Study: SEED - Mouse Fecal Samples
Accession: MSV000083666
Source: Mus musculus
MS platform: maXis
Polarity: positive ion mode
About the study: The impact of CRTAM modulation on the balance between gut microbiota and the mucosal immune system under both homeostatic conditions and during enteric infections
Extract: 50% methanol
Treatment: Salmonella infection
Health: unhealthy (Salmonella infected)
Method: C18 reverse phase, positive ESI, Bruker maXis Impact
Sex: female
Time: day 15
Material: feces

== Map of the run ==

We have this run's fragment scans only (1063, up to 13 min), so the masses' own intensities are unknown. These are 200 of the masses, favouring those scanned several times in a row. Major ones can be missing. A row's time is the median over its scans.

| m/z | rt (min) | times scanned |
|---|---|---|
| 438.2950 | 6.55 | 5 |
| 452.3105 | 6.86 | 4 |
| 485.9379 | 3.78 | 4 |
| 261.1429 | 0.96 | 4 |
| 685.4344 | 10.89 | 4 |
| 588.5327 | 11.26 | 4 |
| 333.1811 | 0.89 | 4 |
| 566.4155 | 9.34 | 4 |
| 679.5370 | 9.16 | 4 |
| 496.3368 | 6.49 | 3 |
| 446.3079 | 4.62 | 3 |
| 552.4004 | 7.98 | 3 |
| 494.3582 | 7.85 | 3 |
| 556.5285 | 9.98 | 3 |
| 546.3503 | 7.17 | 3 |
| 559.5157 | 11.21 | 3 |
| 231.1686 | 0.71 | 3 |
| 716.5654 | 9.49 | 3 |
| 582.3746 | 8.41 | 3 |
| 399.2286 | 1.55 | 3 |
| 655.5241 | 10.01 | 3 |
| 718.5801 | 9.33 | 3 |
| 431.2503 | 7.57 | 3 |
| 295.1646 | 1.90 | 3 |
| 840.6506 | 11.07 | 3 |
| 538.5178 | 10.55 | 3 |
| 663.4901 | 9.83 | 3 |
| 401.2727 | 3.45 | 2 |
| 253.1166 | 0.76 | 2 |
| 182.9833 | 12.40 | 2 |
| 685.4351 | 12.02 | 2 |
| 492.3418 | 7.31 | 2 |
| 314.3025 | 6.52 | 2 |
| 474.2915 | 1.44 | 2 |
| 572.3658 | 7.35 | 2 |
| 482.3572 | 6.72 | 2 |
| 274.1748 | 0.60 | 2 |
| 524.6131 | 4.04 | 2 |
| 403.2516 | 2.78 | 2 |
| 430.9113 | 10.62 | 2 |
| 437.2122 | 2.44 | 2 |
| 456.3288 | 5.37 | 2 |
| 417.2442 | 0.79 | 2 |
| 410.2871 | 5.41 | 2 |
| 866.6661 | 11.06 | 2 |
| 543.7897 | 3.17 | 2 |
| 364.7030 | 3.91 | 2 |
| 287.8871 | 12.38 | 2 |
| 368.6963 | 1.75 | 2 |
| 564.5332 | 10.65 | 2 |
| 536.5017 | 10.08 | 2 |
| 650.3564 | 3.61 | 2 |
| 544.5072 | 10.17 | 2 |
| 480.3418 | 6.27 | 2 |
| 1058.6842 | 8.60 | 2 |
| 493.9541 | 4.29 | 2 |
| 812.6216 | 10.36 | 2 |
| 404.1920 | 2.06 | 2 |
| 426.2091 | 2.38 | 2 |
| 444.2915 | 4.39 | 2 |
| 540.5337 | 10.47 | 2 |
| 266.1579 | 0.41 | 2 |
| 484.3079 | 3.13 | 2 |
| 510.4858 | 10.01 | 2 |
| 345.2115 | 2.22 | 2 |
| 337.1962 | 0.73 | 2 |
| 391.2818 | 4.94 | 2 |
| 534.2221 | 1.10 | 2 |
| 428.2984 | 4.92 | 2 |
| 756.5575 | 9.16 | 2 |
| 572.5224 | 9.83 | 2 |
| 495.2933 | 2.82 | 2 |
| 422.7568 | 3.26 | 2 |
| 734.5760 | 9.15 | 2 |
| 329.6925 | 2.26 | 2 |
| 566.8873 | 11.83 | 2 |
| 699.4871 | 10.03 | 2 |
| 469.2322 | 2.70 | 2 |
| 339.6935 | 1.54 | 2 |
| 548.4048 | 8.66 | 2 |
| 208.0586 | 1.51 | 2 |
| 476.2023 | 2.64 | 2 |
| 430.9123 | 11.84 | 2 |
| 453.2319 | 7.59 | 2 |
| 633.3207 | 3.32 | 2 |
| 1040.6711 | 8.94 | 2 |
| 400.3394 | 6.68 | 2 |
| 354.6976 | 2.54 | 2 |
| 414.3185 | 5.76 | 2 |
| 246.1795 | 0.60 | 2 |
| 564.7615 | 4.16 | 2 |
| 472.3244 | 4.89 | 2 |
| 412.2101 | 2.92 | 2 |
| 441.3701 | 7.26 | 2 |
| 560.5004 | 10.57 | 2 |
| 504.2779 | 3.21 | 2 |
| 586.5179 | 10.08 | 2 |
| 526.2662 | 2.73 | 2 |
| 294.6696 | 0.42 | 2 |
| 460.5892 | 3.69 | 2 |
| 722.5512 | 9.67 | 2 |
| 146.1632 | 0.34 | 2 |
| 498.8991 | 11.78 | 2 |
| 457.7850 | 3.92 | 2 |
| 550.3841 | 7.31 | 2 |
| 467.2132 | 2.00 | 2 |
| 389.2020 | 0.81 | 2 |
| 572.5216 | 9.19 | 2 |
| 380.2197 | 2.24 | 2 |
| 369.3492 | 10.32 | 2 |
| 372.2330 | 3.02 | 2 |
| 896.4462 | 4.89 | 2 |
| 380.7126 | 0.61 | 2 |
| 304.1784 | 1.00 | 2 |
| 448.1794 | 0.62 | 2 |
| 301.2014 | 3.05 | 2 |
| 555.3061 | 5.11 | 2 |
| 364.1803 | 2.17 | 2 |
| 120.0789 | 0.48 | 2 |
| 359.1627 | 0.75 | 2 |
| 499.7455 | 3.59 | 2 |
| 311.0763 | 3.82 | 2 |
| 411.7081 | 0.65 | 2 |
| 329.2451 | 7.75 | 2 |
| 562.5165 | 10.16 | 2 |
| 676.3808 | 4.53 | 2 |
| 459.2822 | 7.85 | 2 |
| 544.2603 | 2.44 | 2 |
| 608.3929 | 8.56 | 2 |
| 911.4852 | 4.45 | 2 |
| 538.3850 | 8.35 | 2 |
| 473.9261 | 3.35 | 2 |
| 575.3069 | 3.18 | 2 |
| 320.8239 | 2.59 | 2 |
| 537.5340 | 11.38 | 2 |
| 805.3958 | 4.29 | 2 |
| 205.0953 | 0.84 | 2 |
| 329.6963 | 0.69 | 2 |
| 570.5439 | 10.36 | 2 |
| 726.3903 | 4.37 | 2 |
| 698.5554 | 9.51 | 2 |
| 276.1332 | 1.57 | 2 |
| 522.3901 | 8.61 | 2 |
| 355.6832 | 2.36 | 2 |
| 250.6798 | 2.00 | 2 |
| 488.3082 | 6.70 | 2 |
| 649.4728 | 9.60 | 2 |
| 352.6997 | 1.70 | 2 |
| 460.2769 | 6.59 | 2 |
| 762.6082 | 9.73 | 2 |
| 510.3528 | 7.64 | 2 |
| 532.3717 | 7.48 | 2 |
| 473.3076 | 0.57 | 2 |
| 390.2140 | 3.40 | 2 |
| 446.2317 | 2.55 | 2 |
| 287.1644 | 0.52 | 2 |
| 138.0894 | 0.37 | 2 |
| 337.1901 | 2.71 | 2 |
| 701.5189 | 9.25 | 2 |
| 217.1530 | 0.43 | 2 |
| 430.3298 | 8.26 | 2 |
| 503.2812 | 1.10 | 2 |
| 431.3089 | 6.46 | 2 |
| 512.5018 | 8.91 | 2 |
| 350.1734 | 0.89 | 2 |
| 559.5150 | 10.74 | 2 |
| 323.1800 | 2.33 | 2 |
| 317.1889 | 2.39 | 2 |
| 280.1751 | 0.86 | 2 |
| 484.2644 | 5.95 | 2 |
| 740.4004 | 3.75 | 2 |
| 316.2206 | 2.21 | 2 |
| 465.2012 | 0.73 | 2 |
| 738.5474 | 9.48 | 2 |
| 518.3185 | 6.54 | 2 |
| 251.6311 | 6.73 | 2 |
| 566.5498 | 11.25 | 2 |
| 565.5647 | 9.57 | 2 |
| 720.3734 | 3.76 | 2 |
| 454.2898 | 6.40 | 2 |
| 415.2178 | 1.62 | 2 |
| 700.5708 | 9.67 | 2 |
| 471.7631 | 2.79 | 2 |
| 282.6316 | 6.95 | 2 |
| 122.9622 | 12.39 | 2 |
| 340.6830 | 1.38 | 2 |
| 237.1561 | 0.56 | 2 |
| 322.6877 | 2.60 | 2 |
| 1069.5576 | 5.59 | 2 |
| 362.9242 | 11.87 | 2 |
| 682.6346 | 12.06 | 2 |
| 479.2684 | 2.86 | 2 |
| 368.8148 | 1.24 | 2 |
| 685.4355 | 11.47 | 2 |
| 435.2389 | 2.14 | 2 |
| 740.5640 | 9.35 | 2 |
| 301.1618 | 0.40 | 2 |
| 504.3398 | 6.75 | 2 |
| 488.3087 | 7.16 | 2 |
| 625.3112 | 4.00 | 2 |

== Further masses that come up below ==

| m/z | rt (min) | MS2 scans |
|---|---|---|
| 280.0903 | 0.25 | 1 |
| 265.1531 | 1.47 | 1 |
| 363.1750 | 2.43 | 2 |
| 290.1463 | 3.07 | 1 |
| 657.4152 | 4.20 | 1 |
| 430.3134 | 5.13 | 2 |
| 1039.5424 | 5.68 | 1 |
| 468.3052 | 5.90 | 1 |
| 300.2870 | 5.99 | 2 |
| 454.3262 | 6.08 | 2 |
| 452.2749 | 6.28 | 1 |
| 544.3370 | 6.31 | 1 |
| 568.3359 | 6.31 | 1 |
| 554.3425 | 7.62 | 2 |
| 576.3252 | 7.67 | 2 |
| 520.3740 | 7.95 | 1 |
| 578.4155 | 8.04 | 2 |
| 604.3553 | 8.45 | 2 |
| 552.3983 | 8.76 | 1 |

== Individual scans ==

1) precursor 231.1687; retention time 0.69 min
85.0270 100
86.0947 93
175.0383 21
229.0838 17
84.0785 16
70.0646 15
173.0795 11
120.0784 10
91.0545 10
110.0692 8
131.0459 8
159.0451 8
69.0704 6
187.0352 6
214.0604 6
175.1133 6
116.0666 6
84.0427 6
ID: Tentatively ValylIsoleucine, CCC(C)C(NC(=O)C(N)C(C)C)C(=O)O or a related isomer (C11H22N2O3, [M+H]+). Estimated probability 0.58.
Peak assignments: 131.0459 = C4H7N2O3+; 91.0545 = C7H7+; 86.0947 = C5H12N+; 85.0270 = C4H5O2+; 84.0785 = C5H10N+; 84.0427 = C4H6NO+; 70.0646 = C4H8N+; 69.0704 = C5H9+

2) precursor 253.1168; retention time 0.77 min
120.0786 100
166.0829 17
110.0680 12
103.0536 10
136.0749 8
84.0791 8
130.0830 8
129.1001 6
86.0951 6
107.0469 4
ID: Tentatively Ser-phe, NC(CO)C(=O)NC(Cc1ccccc1)C(=O)O or a related isomer (C12H16N2O4, [M+H]+). Estimated probability 0.66.
Peak assignments: 107.0469 = C7H7O+; 103.0536 = C8H7+; 86.0951 = C5H12N+; 84.0791 = C5H10N+

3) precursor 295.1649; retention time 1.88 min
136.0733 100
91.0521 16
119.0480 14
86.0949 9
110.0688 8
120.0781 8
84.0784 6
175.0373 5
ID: H-Tyr-Leu-OH, C15H22N2O4, [M+H]+, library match (level 2). SMILES CC(C)CC(NC(=O)C(N)Cc1ccc(O)cc1)C(=O)O The isomer H-Tyr-Ile-OH (CCC(C)C(NC(=O)C(N)Cc1ccc(O)cc1)C(=O)O) fits about as well.
Peak assignments: 119.0480 = C8H7O+; 91.0521 = C7H7+; 86.0949 = C5H12N+; 84.0784 = C5H10N+

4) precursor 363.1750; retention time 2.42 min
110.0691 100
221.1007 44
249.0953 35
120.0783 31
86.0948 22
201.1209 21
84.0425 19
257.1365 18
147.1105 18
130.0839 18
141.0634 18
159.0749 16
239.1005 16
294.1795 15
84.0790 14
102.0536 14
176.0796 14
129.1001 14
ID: Likely Thyrotropin releasing hormone, NC(=O)C1CCCN1C(=O)C(Cc1cnc[nH]1)NC(=O)C1CCC(=O)N1 or a close isomer (C16H22N6O4, [M+H]+). Estimated probability 0.75. Class: Polypeptides.
Peak assignments: 249.0953 = C11H13N4O3+; 239.1005 = C11H15N2O4+; 221.1007 = C10H13N4O2+; 201.1209 = C9H17N2O3+; 176.0796 = C9H10N3O+; 159.0749 = C6H11N2O3+; 147.1105 = C6H15N2O2+; 110.0691 = C5H8N3+; 102.0536 = C4H8NO2+; 86.0948 = C5H12N+; 84.0790 = C5H10N+

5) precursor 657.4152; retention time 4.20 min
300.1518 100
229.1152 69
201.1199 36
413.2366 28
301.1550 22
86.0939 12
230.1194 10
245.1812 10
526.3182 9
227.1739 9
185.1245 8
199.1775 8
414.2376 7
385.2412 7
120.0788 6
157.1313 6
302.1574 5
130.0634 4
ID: Tentatively CCC(C)C(NC(=O)C(C)NC(=O)C(CC(C)C)NC(=O)C(CC(C)C)NC(=O)C(CC(=O)O)NC(=O)C(N)CC(C)C)C(=O)O or a related isomer (C31H56N6O9, [M+H]+). Estimated probability 0.52.
Peak assignments: 245.1812 = C12H25N2O3+; 227.1739 = C12H23N2O2+; 157.1313 = C8H17N2O+; 130.0634 = C9H8N+; 86.0939 = C5H12N+

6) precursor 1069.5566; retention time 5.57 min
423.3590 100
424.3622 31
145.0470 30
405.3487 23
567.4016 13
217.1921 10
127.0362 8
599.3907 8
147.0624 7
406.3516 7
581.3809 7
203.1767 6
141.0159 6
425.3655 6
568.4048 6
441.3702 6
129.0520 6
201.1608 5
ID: Likely Soyasaponin bg, CC1=C(O)C(=O)CC(OC2CC(C)(C)CC3C4=CCC5C6(C)CCC(OC7OC(C(=O)O)C(O)C(O)C7OC7OC(CO)C(O)C(O)C7OC7OC(C)C(O)C(O)C7O)C(C)(CO)C6CCC5(C)C4(C)CCC23C)O1 or a close isomer (C54H84O21, [M+H]+). Estimated probability 0.72.
Peak assignments: 441.3702 = C30H49O2+; 423.3590 = C30H47O+; 405.3487 = C30H45+; 217.1921 = C16H25+; 203.1767 = C15H23+; 201.1608 = C15H21+; 147.0624 = C6H11O4+; 145.0470 = C6H9O4+; 141.0159 = C6H5O4+; 129.0520 = C6H9O3+; 127.0362 = C6H7O3+

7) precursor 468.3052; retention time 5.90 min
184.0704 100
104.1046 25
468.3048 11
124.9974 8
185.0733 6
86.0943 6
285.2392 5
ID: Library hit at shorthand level: LPC 14:0 | C22H46NO7P | [M+H]+.
Peak assignments: 468.3048 = precursor; 285.2392 = C17H33O3+; 184.0704 = C5H15NO4P+; 124.9974 = C2H6O4P+; 104.1046 = C5H14NO+; 86.0943 = C5H12N+

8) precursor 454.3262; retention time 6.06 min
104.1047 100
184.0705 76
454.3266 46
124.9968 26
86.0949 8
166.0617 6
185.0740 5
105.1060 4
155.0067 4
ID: Probably LPC O-14:0, C22H48NO6P, as [M+H]+. Estimated probability 0.80.
Peak assignments: 454.3266 = precursor; 184.0705 = C5H15NO4P+; 166.0617 = C5H13NO3P+; 104.1047 = C5H14NO+; 86.0949 = C5H12N+

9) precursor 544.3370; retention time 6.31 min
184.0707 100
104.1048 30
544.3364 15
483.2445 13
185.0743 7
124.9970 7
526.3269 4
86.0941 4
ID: Probably LPC 20:4, C28H50NO7P, as [M+H]+. Estimated probability 0.89.
Peak assignments: 544.3364 = precursor; 526.3269 = C28H49NO6P+; 184.0707 = C5H15NO4P+; 124.9970 = C2H6O4P+; 104.1048 = C5H14NO+; 86.0941 = C5H12N+

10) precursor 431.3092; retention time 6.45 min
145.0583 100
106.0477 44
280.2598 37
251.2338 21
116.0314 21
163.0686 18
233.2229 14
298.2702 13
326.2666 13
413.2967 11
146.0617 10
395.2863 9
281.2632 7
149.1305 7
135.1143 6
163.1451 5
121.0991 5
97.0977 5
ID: Tentatively N-3-hydroxy-13-methyl-hexadecanoyl glycyl-serine, CC(C)CCCCCCCCCCCC(O)CC(=O)NCC(=O)NC(CO)C(=O)O or a related isomer (C22H42N2O6, [M+H]+). Estimated probability 0.65.
Peak assignments: 413.2967 = C22H41N2O5+; 395.2863 = C22H39N2O4+; 326.2666 = C19H36NO3+; 298.2702 = C18H36NO2+; 280.2598 = C18H34NO+; 251.2338 = C17H31O+; 163.1451 = C12H19+; 163.0686 = C5H11N2O4+; 149.1305 = C11H17+; 145.0583 = C5H9N2O3+; 135.1143 = C10H15+; 121.0991 = C9H13+; 106.0477 = C3H8NO3+

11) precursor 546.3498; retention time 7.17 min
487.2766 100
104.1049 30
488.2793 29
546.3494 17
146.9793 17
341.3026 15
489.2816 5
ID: LPC 18:0, C26H54NO7P, [M+Na]+ (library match).
Peak assignments: 546.3494 = precursor; 487.2766 = C23H45NaO7P+; 341.3026 = C21H41O3+; 146.9793 = C2H5NaO4P+; 104.1049 = C5H14NO+

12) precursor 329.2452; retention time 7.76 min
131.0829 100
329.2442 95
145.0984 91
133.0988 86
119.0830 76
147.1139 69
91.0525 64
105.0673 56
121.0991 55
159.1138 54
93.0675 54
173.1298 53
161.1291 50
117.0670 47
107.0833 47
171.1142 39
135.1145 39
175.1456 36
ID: C22H32O2, seen as [M+H]+: FA 22:6. The chain is known only by its carbons and double bonds.
Peak assignments: 329.2442 = precursor; 175.1456 = C13H19+; 173.1298 = C13H17+; 171.1142 = C13H15+; 159.1138 = C12H15+; 147.1139 = C11H15+; 145.0984 = C11H13+; 135.1145 = C10H15+; 133.0988 = C10H13+; 131.0829 = C10H11+; 121.0991 = C9H13+; 119.0830 = C9H11+; 107.0833 = C8H11+; 105.0673 = C8H9+; 93.0675 = C7H9+; 91.0525 = C7H7+

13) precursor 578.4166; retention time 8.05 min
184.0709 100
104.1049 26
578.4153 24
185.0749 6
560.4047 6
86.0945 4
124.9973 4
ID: LPC 22:1, C30H60NO7P, [M+H]+; lysophosphatidylcholine by its class-specific fragments.
Peak assignments: 578.4153 = precursor; 560.4047 = C30H59NO6P+; 184.0709 = C5H15NO4P+; 124.9973 = C2H6O4P+; 104.1049 = C5H14NO+; 86.0945 = C5H12N+

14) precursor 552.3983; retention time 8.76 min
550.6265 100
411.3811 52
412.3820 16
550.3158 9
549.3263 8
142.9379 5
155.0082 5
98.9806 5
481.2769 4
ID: [M+H]+ of LPE 23:0, C28H58NO7P (rule-based lipid annotation).
Peak assignments: 411.3811 = C26H51O3+; 155.0082 = C3H8O5P+

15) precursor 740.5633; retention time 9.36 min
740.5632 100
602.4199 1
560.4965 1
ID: [M+Na]+ of HexCer 34:0;O3, C40H79NO9. Another ion of the same compound would help confirm this. Estimated probability 0.93.
Peak assignments: 740.5632 = precursor; 560.4965 = C34H67NNaO3+

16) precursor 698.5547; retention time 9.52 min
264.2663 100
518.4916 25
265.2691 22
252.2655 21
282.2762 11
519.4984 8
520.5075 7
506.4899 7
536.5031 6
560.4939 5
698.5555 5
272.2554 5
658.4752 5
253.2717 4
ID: The fragments point to hexosylceramide: HexCer 18:1;O2/16:1, C40H75NO8, [M+H]+.
Peak assignments: 698.5555 = precursor; 560.4939 = C36H66NO3+; 536.5031 = C34H66NO3+; 520.5075 = C34H66NO2+; 518.4916 = C34H64NO2+; 506.4899 = C33H64NO2+; 282.2762 = C18H36NO+; 272.2554 = C16H34NO2+; 264.2663 = C18H34N+; 252.2655 = C17H34N+

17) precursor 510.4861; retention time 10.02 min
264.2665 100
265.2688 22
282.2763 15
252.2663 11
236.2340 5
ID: ceramide; Cer 18:1;O2/14:0; C32H63NO3; [M+H]+.
Peak assignments: 282.2763 = C18H36NO+; 264.2665 = C18H34N+; 252.2663 = C17H34N+; 236.2340 = C16H30N+

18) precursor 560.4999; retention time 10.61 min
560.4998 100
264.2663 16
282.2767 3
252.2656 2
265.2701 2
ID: Probably Cer 34:1;O2, C34H67NO3, as [M+Na]+. Another ion of the same compound would help confirm this. Estimated probability 0.73.
Peak assignments: 560.4998 = precursor; 282.2767 = C18H36NO+; 252.2656 = C17H34N+

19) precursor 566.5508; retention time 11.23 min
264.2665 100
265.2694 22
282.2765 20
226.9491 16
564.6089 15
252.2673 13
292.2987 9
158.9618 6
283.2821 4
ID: C36H71NO3, [M+H]+: Cer 18:1;O2/18:0 or an isomer (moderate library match).
Peak assignments: 282.2765 = C18H36NO+; 264.2665 = C18H34N+; 252.2673 = C17H34N+

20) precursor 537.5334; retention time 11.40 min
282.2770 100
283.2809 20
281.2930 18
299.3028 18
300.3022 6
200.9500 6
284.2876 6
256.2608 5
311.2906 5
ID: Likely N-[2-(hexadecanoylamino)ethyl]hexadecanamide, CCCCCCCCCCCCCCCC(=O)NCCNC(=O)CCCCCCCCCCCCCCC or a close isomer (C34H68N2O2, [M+H]+). Estimated probability 0.70.
Peak assignments: 311.2906 = C20H39O2+; 299.3028 = C18H39N2O+; 282.2770 = C18H36NO+; 281.2930 = C18H37N2+; 256.2608 = C16H34NO+

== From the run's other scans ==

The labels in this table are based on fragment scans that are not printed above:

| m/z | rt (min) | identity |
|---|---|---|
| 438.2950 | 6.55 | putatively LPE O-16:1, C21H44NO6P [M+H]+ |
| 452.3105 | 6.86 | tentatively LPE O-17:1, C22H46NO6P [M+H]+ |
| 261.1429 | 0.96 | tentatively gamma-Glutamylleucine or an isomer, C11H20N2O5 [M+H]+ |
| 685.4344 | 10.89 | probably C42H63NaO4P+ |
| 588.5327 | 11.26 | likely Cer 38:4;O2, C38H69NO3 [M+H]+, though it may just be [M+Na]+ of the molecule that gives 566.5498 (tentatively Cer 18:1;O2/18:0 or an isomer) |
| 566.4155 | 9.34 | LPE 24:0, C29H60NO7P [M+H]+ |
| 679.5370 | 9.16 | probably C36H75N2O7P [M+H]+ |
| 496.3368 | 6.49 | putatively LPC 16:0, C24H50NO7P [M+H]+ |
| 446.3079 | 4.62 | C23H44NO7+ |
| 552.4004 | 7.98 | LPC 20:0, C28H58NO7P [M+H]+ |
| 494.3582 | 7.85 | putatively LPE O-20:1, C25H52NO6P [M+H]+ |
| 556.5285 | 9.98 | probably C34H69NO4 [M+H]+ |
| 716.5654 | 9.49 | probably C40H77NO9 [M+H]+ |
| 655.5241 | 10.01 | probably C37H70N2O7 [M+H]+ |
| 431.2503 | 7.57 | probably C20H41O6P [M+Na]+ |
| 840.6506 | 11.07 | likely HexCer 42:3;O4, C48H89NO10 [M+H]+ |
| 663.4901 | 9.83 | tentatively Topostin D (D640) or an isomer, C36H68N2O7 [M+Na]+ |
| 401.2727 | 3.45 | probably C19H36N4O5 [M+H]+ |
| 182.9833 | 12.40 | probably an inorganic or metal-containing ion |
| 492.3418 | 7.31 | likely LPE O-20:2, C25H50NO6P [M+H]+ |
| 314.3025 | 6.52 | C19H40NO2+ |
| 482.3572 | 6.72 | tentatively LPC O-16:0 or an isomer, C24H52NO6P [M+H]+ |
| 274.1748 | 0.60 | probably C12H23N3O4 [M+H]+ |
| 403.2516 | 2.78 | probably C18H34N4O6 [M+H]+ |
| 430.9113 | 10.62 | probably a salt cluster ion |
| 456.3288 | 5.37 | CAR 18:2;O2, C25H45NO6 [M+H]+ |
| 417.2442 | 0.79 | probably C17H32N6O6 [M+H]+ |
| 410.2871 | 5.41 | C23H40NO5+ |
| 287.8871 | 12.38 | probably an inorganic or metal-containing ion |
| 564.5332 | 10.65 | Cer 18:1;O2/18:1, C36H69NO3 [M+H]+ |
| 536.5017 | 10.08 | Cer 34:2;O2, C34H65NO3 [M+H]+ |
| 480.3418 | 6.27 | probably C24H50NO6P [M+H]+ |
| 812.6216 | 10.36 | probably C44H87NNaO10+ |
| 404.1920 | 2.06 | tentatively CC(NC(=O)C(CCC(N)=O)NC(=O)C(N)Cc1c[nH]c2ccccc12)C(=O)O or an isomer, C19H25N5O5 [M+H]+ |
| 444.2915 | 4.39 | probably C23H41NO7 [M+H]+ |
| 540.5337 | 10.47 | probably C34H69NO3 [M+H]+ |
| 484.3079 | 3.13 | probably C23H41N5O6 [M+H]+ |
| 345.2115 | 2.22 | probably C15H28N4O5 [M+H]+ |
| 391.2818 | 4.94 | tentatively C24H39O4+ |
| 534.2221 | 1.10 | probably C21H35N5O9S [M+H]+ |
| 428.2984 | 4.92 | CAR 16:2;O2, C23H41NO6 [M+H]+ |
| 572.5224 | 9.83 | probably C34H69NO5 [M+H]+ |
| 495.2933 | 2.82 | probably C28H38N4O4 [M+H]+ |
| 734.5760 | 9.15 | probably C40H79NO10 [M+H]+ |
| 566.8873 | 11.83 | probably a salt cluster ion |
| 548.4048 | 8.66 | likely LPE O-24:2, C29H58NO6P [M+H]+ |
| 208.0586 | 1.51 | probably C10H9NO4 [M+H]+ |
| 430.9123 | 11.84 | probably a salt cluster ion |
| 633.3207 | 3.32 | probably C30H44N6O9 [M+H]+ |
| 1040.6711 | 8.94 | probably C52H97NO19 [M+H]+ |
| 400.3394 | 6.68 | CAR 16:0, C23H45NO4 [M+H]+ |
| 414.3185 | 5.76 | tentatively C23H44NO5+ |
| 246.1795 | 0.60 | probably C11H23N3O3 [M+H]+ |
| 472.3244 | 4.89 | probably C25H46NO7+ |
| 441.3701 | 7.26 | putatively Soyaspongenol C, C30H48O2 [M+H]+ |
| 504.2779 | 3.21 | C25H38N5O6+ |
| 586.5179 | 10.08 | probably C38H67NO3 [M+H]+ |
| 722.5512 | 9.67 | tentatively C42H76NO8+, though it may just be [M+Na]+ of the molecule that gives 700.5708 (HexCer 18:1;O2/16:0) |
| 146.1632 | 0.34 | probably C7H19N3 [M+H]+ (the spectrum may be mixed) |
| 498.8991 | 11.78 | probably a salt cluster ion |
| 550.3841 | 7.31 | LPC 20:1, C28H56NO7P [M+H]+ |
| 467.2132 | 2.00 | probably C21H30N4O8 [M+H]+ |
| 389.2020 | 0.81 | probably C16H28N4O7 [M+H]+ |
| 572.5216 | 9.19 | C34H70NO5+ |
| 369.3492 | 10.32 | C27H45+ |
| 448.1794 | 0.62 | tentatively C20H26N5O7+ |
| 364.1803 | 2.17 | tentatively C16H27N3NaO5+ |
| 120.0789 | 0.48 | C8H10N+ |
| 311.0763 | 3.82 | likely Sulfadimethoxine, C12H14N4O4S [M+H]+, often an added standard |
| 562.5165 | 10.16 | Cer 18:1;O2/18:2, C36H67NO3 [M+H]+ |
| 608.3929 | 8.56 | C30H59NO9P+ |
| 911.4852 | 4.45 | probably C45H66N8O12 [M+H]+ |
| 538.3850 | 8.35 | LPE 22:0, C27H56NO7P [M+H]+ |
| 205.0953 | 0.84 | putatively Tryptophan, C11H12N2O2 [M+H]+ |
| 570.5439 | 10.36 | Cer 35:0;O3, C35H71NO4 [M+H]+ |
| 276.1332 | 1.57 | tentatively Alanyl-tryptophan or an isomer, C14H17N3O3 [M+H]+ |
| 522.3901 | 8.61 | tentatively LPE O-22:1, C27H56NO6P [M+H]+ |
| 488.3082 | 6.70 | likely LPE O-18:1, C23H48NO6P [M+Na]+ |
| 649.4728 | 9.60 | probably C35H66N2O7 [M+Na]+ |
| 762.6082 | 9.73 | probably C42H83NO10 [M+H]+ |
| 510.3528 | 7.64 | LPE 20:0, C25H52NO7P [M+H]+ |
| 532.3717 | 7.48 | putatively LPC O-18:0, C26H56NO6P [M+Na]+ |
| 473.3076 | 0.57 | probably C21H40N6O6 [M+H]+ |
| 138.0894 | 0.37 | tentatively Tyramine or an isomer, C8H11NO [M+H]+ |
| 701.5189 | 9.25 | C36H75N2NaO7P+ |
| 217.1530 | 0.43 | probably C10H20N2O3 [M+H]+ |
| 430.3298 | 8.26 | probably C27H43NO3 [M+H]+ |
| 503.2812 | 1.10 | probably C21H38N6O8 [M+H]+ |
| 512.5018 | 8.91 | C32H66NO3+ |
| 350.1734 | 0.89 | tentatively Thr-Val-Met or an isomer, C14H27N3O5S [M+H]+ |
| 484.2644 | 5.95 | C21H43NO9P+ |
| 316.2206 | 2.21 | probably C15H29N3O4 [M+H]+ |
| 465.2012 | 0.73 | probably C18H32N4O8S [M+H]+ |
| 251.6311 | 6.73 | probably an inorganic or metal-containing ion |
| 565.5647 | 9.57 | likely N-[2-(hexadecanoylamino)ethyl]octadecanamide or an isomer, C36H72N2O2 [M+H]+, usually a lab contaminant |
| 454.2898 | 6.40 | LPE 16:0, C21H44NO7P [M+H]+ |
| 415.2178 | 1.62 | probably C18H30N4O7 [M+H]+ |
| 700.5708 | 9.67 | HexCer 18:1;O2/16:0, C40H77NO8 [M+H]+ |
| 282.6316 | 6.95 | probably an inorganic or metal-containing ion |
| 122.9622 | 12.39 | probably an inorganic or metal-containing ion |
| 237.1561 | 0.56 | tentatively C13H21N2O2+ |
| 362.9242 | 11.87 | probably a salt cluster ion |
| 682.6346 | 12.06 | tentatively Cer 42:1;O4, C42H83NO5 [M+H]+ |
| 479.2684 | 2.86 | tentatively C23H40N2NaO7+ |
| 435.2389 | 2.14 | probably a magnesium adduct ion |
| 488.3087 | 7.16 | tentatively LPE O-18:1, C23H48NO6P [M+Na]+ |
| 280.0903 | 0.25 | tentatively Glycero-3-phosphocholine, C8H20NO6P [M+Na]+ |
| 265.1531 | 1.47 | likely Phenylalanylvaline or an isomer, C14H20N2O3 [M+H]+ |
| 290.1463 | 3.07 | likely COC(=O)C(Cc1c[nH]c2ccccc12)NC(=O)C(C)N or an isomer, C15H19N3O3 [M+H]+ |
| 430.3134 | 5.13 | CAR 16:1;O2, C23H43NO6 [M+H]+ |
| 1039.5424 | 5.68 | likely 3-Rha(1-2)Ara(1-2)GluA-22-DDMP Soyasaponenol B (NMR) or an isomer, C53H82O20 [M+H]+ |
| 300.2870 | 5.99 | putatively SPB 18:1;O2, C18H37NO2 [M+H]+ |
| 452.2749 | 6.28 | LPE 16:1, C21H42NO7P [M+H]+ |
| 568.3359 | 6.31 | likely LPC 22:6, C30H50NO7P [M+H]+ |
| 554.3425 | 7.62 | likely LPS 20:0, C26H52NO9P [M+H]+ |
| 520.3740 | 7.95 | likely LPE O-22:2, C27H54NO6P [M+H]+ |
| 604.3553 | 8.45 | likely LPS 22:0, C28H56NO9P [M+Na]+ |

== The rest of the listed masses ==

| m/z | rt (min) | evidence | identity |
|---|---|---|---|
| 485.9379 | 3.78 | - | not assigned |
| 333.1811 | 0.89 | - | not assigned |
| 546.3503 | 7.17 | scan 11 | putatively LPC 18:0, C26H54NO7P [M+Na]+ |
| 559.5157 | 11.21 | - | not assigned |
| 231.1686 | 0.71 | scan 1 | tentatively ValylIsoleucine or an isomer, C11H22N2O3 [M+H]+ |
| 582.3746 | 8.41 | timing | probably [M+H]+ of the molecule that gives 604.3553 (likely LPS 22:0) |
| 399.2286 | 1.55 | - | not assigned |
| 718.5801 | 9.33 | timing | probably [M+H]+ of the molecule that gives 740.5640 (likely HexCer 34:0;O3) |
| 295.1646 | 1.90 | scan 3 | putatively H-Tyr-Leu-OH or an isomer, C15H22N2O4 [M+H]+ |
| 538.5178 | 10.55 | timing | probably [M+H]+ of the molecule that gives 560.5004 (likely Cer 34:1;O2) |
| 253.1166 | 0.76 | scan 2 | tentatively Ser-phe or an isomer, C12H16N2O4 [M+H]+ |
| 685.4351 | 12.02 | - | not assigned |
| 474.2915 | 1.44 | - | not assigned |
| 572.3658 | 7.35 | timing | probably [M+Na]+ of the molecule that gives 550.3841 (LPC 20:1) |
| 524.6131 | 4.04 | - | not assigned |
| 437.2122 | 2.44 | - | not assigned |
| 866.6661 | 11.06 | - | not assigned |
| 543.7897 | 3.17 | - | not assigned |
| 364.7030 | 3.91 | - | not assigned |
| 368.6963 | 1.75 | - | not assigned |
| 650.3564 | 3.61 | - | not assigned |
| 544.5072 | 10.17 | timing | probably [M+H-H2O]+ of the molecule that gives 562.5165 (Cer 18:1;O2/18:2) |
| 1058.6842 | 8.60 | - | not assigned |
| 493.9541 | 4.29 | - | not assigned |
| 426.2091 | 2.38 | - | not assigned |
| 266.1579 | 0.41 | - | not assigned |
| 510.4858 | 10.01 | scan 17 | Cer 18:1;O2/14:0, C32H63NO3 [M+H]+ |
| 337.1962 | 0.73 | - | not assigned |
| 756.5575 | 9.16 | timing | probably [M+Na]+ of the molecule that gives 734.5760 (C40H79NO10) |
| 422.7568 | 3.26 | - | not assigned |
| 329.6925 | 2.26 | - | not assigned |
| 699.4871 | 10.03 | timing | probably [M+2Na-H]+ of the molecule that gives 655.5241 (C37H70N2O7) |
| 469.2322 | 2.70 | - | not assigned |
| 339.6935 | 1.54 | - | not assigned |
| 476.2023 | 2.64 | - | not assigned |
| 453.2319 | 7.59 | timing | probably [M+2Na-H]+ of the molecule that gives 431.2503 (C20H41O6P) |
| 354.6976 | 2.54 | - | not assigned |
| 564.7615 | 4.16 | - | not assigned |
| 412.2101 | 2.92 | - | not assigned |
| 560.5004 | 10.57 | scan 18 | likely Cer 34:1;O2, C34H67NO3 [M+Na]+ |
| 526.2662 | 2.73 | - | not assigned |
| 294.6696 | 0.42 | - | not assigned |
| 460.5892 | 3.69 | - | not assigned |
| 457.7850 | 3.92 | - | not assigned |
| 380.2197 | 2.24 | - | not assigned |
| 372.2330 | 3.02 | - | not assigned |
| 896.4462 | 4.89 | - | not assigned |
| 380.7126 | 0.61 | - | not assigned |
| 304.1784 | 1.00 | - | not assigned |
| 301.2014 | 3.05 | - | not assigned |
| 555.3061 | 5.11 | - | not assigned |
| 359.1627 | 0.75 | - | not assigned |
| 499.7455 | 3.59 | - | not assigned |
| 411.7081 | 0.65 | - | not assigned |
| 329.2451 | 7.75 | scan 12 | putatively FA 22:6, C22H32O2 [M+H]+ |
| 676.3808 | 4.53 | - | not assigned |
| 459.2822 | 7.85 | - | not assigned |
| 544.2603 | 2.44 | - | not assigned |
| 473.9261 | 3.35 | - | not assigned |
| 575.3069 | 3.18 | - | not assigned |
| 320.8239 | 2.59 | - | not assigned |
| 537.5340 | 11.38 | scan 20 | likely N-[2-(hexadecanoylamino)ethyl]hexadecanamide or an isomer, C34H68N2O2 [M+H]+, usually a lab contaminant |
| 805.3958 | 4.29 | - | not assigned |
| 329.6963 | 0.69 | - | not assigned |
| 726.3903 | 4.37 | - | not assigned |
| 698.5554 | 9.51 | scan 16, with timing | HexCer 18:1;O2/16:1, C40H75NO8 [M+H]+, though it may just be [M+H-H2O]+ of the molecule that gives 716.5654 (C40H77NO9) |
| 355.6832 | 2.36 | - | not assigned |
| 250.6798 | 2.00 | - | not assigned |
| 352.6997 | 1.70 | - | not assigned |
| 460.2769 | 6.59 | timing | probably [M+Na]+ of the molecule that gives 438.2950 (putatively LPE O-16:1) |
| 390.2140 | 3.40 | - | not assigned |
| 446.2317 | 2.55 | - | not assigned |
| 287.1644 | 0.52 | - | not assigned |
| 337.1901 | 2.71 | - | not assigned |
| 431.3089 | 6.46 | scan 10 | tentatively N-3-hydroxy-13-methyl-hexadecanoyl glycyl-serine or an isomer, C22H42N2O6 [M+H]+ |
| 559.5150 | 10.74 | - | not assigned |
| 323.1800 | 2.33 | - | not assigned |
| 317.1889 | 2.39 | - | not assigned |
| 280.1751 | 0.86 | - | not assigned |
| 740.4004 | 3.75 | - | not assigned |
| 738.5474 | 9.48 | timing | probably [M+Na]+ of the molecule that gives 716.5654 (C40H77NO9) |
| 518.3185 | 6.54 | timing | probably [M+Na]+ of the molecule that gives 496.3368 (putatively LPC 16:0) |
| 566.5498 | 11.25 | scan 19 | tentatively Cer 18:1;O2/18:0 or an isomer, C36H71NO3 [M+H]+ |
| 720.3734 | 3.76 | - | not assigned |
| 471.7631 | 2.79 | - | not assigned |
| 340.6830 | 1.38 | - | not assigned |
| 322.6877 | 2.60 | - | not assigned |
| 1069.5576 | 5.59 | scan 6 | likely Soyasaponin bg or an isomer, C54H84O21 [M+H]+ |
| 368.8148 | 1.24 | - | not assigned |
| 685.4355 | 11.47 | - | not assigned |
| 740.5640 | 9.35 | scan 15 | likely HexCer 34:0;O3, C40H79NO9 [M+Na]+ |
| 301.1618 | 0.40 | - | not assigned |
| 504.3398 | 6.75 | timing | probably [M+Na]+ of the molecule that gives 482.3572 (tentatively LPC O-16:0 or an isomer) |
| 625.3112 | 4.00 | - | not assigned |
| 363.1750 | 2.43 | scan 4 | likely Thyrotropin releasing hormone or an isomer, C16H22N6O4 [M+H]+ |
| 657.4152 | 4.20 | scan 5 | tentatively CCC(C)C(NC(=O)C(C)NC(=O)C(CC(C)C)NC(=O)C(CC(C)C)NC(=O)C(CC(=O)O)NC(=O)C(N)CC(C)C)C(=O)O or an isomer, C31H56N6O9 [M+H]+ |
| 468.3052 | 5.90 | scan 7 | putatively LPC 14:0, C22H46NO7P [M+H]+ |
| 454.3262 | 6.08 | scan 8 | likely LPC O-14:0, C22H48NO6P [M+H]+ |
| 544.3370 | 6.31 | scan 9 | likely LPC 20:4, C28H50NO7P [M+H]+ |
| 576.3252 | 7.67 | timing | probably [M+Na]+ of the molecule that gives 554.3425 (likely LPS 20:0) |
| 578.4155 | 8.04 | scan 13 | LPC 22:1, C30H60NO7P [M+H]+ |
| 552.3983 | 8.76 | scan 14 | LPE 23:0, C28H58NO7P [M+H]+ |

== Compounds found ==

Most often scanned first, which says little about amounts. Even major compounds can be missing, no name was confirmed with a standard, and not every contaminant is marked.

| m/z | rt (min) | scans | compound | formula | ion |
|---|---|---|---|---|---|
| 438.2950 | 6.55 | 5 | putatively LPE O-16:1 | C21H44NO6P | [M+H]+ |
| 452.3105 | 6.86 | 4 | tentatively LPE O-17:1 | C22H46NO6P | [M+H]+ |
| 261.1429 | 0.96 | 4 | tentatively gamma-Glutamylleucine or an isomer | C11H20N2O5 | [M+H]+ |
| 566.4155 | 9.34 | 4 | LPE 24:0 | C29H60NO7P | [M+H]+ |
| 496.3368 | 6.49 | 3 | putatively LPC 16:0 | C24H50NO7P | [M+H]+ |
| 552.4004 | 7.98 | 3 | LPC 20:0 | C28H58NO7P | [M+H]+ |
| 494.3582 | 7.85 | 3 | putatively LPE O-20:1 | C25H52NO6P | [M+H]+ |
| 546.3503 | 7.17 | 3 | putatively LPC 18:0 | C26H54NO7P | [M+Na]+ |
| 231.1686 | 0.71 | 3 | tentatively ValylIsoleucine or an isomer | C11H22N2O3 | [M+H]+ |
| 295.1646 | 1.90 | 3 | putatively H-Tyr-Leu-OH or an isomer | C15H22N2O4 | [M+H]+ |
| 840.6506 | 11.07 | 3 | likely HexCer 42:3;O4 | C48H89NO10 | [M+H]+ |
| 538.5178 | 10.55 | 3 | likely Cer 34:1;O2 | C34H67NO3 | probably [M+H]+ |
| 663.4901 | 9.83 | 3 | tentatively Topostin D (D640) or an isomer | C36H68N2O7 | [M+Na]+ |
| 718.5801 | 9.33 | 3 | likely HexCer 34:0;O3 | C40H79NO9 | probably [M+H]+ |
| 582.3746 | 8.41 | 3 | likely LPS 22:0 | C28H56NO9P | probably [M+H]+ |
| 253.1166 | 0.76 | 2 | tentatively Ser-phe or an isomer | C12H16N2O4 | [M+H]+ |
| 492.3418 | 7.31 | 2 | likely LPE O-20:2 | C25H50NO6P | [M+H]+ |
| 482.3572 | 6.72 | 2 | tentatively LPC O-16:0 or an isomer | C24H52NO6P | [M+H]+ |
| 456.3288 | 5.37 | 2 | CAR 18:2;O2 | C25H45NO6 | [M+H]+ |
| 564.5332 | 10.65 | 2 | Cer 18:1;O2/18:1 | C36H69NO3 | [M+H]+ |
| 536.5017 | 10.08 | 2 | Cer 34:2;O2 | C34H65NO3 | [M+H]+ |
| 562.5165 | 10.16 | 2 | Cer 18:1;O2/18:2 | C36H67NO3 | [M+H]+ |
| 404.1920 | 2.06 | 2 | tentatively CC(NC(=O)C(CCC(N)=O)NC(=O)C(N)Cc1c[nH]c2ccccc12)C(=O)O or an isomer | C19H25N5O5 | [M+H]+ |
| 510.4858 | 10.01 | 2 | Cer 18:1;O2/14:0 | C32H63NO3 | [M+H]+ |
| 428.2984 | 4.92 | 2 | CAR 16:2;O2 | C23H41NO6 | [M+H]+ |
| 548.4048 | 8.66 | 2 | likely LPE O-24:2 | C29H58NO6P | [M+H]+ |
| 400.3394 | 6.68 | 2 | CAR 16:0 | C23H45NO4 | [M+H]+ |
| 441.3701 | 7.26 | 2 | putatively Soyaspongenol C | C30H48O2 | [M+H]+ |
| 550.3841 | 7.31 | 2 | LPC 20:1 | C28H56NO7P | [M+H]+ |
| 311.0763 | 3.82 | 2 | likely Sulfadimethoxine, often an added standard | C12H14N4O4S | [M+H]+ |
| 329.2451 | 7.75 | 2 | putatively FA 22:6 | C22H32O2 | [M+H]+ |
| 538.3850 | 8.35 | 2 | LPE 22:0 | C27H56NO7P | [M+H]+ |
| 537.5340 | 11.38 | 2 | likely N-[2-(hexadecanoylamino)ethyl]hexadecanamide or an isomer, usually a lab contaminant | C34H68N2O2 | [M+H]+ |
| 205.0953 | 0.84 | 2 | putatively Tryptophan | C11H12N2O2 | [M+H]+ |
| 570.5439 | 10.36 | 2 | Cer 35:0;O3 | C35H71NO4 | [M+H]+ |
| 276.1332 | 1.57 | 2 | tentatively Alanyl-tryptophan or an isomer | C14H17N3O3 | [M+H]+ |
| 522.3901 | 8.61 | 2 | tentatively LPE O-22:1 | C27H56NO6P | [M+H]+ |
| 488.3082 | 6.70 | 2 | likely LPE O-18:1 | C23H48NO6P | [M+Na]+ |
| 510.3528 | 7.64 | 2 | LPE 20:0 | C25H52NO7P | [M+H]+ |
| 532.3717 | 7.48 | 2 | putatively LPC O-18:0 | C26H56NO6P | [M+Na]+ |
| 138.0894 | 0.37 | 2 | tentatively Tyramine or an isomer | C8H11NO | [M+H]+ |
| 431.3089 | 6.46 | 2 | tentatively N-3-hydroxy-13-methyl-hexadecanoyl glycyl-serine or an isomer | C22H42N2O6 | [M+H]+ |
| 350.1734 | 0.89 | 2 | tentatively Thr-Val-Met or an isomer | C14H27N3O5S | [M+H]+ |
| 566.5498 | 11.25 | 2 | tentatively Cer 18:1;O2/18:0 or an isomer | C36H71NO3 | [M+H]+ |
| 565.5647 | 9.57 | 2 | likely N-[2-(hexadecanoylamino)ethyl]octadecanamide or an isomer, usually a lab contaminant | C36H72N2O2 | [M+H]+ |
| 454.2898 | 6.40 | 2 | LPE 16:0 | C21H44NO7P | [M+H]+ |
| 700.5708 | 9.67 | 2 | HexCer 18:1;O2/16:0 | C40H77NO8 | [M+H]+ |
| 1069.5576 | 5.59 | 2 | likely Soyasaponin bg or an isomer | C54H84O21 | [M+H]+ |
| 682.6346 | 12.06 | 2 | tentatively Cer 42:1;O4 | C42H83NO5 | [M+H]+ |
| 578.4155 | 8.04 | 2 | LPC 22:1 | C30H60NO7P | [M+H]+ |
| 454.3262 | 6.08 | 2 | likely LPC O-14:0 | C22H48NO6P | [M+H]+ |
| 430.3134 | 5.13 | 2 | CAR 16:1;O2 | C23H43NO6 | [M+H]+ |
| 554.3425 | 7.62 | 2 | likely LPS 20:0 | C26H52NO9P | [M+H]+ |
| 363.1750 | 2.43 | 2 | likely Thyrotropin releasing hormone or an isomer | C16H22N6O4 | [M+H]+ |
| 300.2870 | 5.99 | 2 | putatively SPB 18:1;O2 | C18H37NO2 | [M+H]+ |
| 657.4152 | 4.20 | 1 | tentatively CCC(C)C(NC(=O)C(C)NC(=O)C(CC(C)C)NC(=O)C(CC(C)C)NC(=O)C(CC(=O)O)NC(=O)C(N)CC(C)C)C(=O)O or an isomer | C31H56N6O9 | [M+H]+ |
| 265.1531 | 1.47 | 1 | likely Phenylalanylvaline or an isomer | C14H20N2O3 | [M+H]+ |
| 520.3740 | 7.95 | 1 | likely LPE O-22:2 | C27H54NO6P | [M+H]+ |
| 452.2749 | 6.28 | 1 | LPE 16:1 | C21H42NO7P | [M+H]+ |
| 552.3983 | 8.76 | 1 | LPE 23:0 | C28H58NO7P | [M+H]+ |
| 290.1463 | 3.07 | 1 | likely COC(=O)C(Cc1c[nH]c2ccccc12)NC(=O)C(C)N or an isomer | C15H19N3O3 | [M+H]+ |
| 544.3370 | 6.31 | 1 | likely LPC 20:4 | C28H50NO7P | [M+H]+ |
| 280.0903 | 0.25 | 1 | tentatively Glycero-3-phosphocholine | C8H20NO6P | [M+Na]+ |
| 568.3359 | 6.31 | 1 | likely LPC 22:6 | C30H50NO7P | [M+H]+ |
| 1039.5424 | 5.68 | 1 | likely 3-Rha(1-2)Ara(1-2)GluA-22-DDMP Soyasaponenol B (NMR) or an isomer | C53H82O20 | [M+H]+ |
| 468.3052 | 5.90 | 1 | putatively LPC 14:0 | C22H46NO7P | [M+H]+ |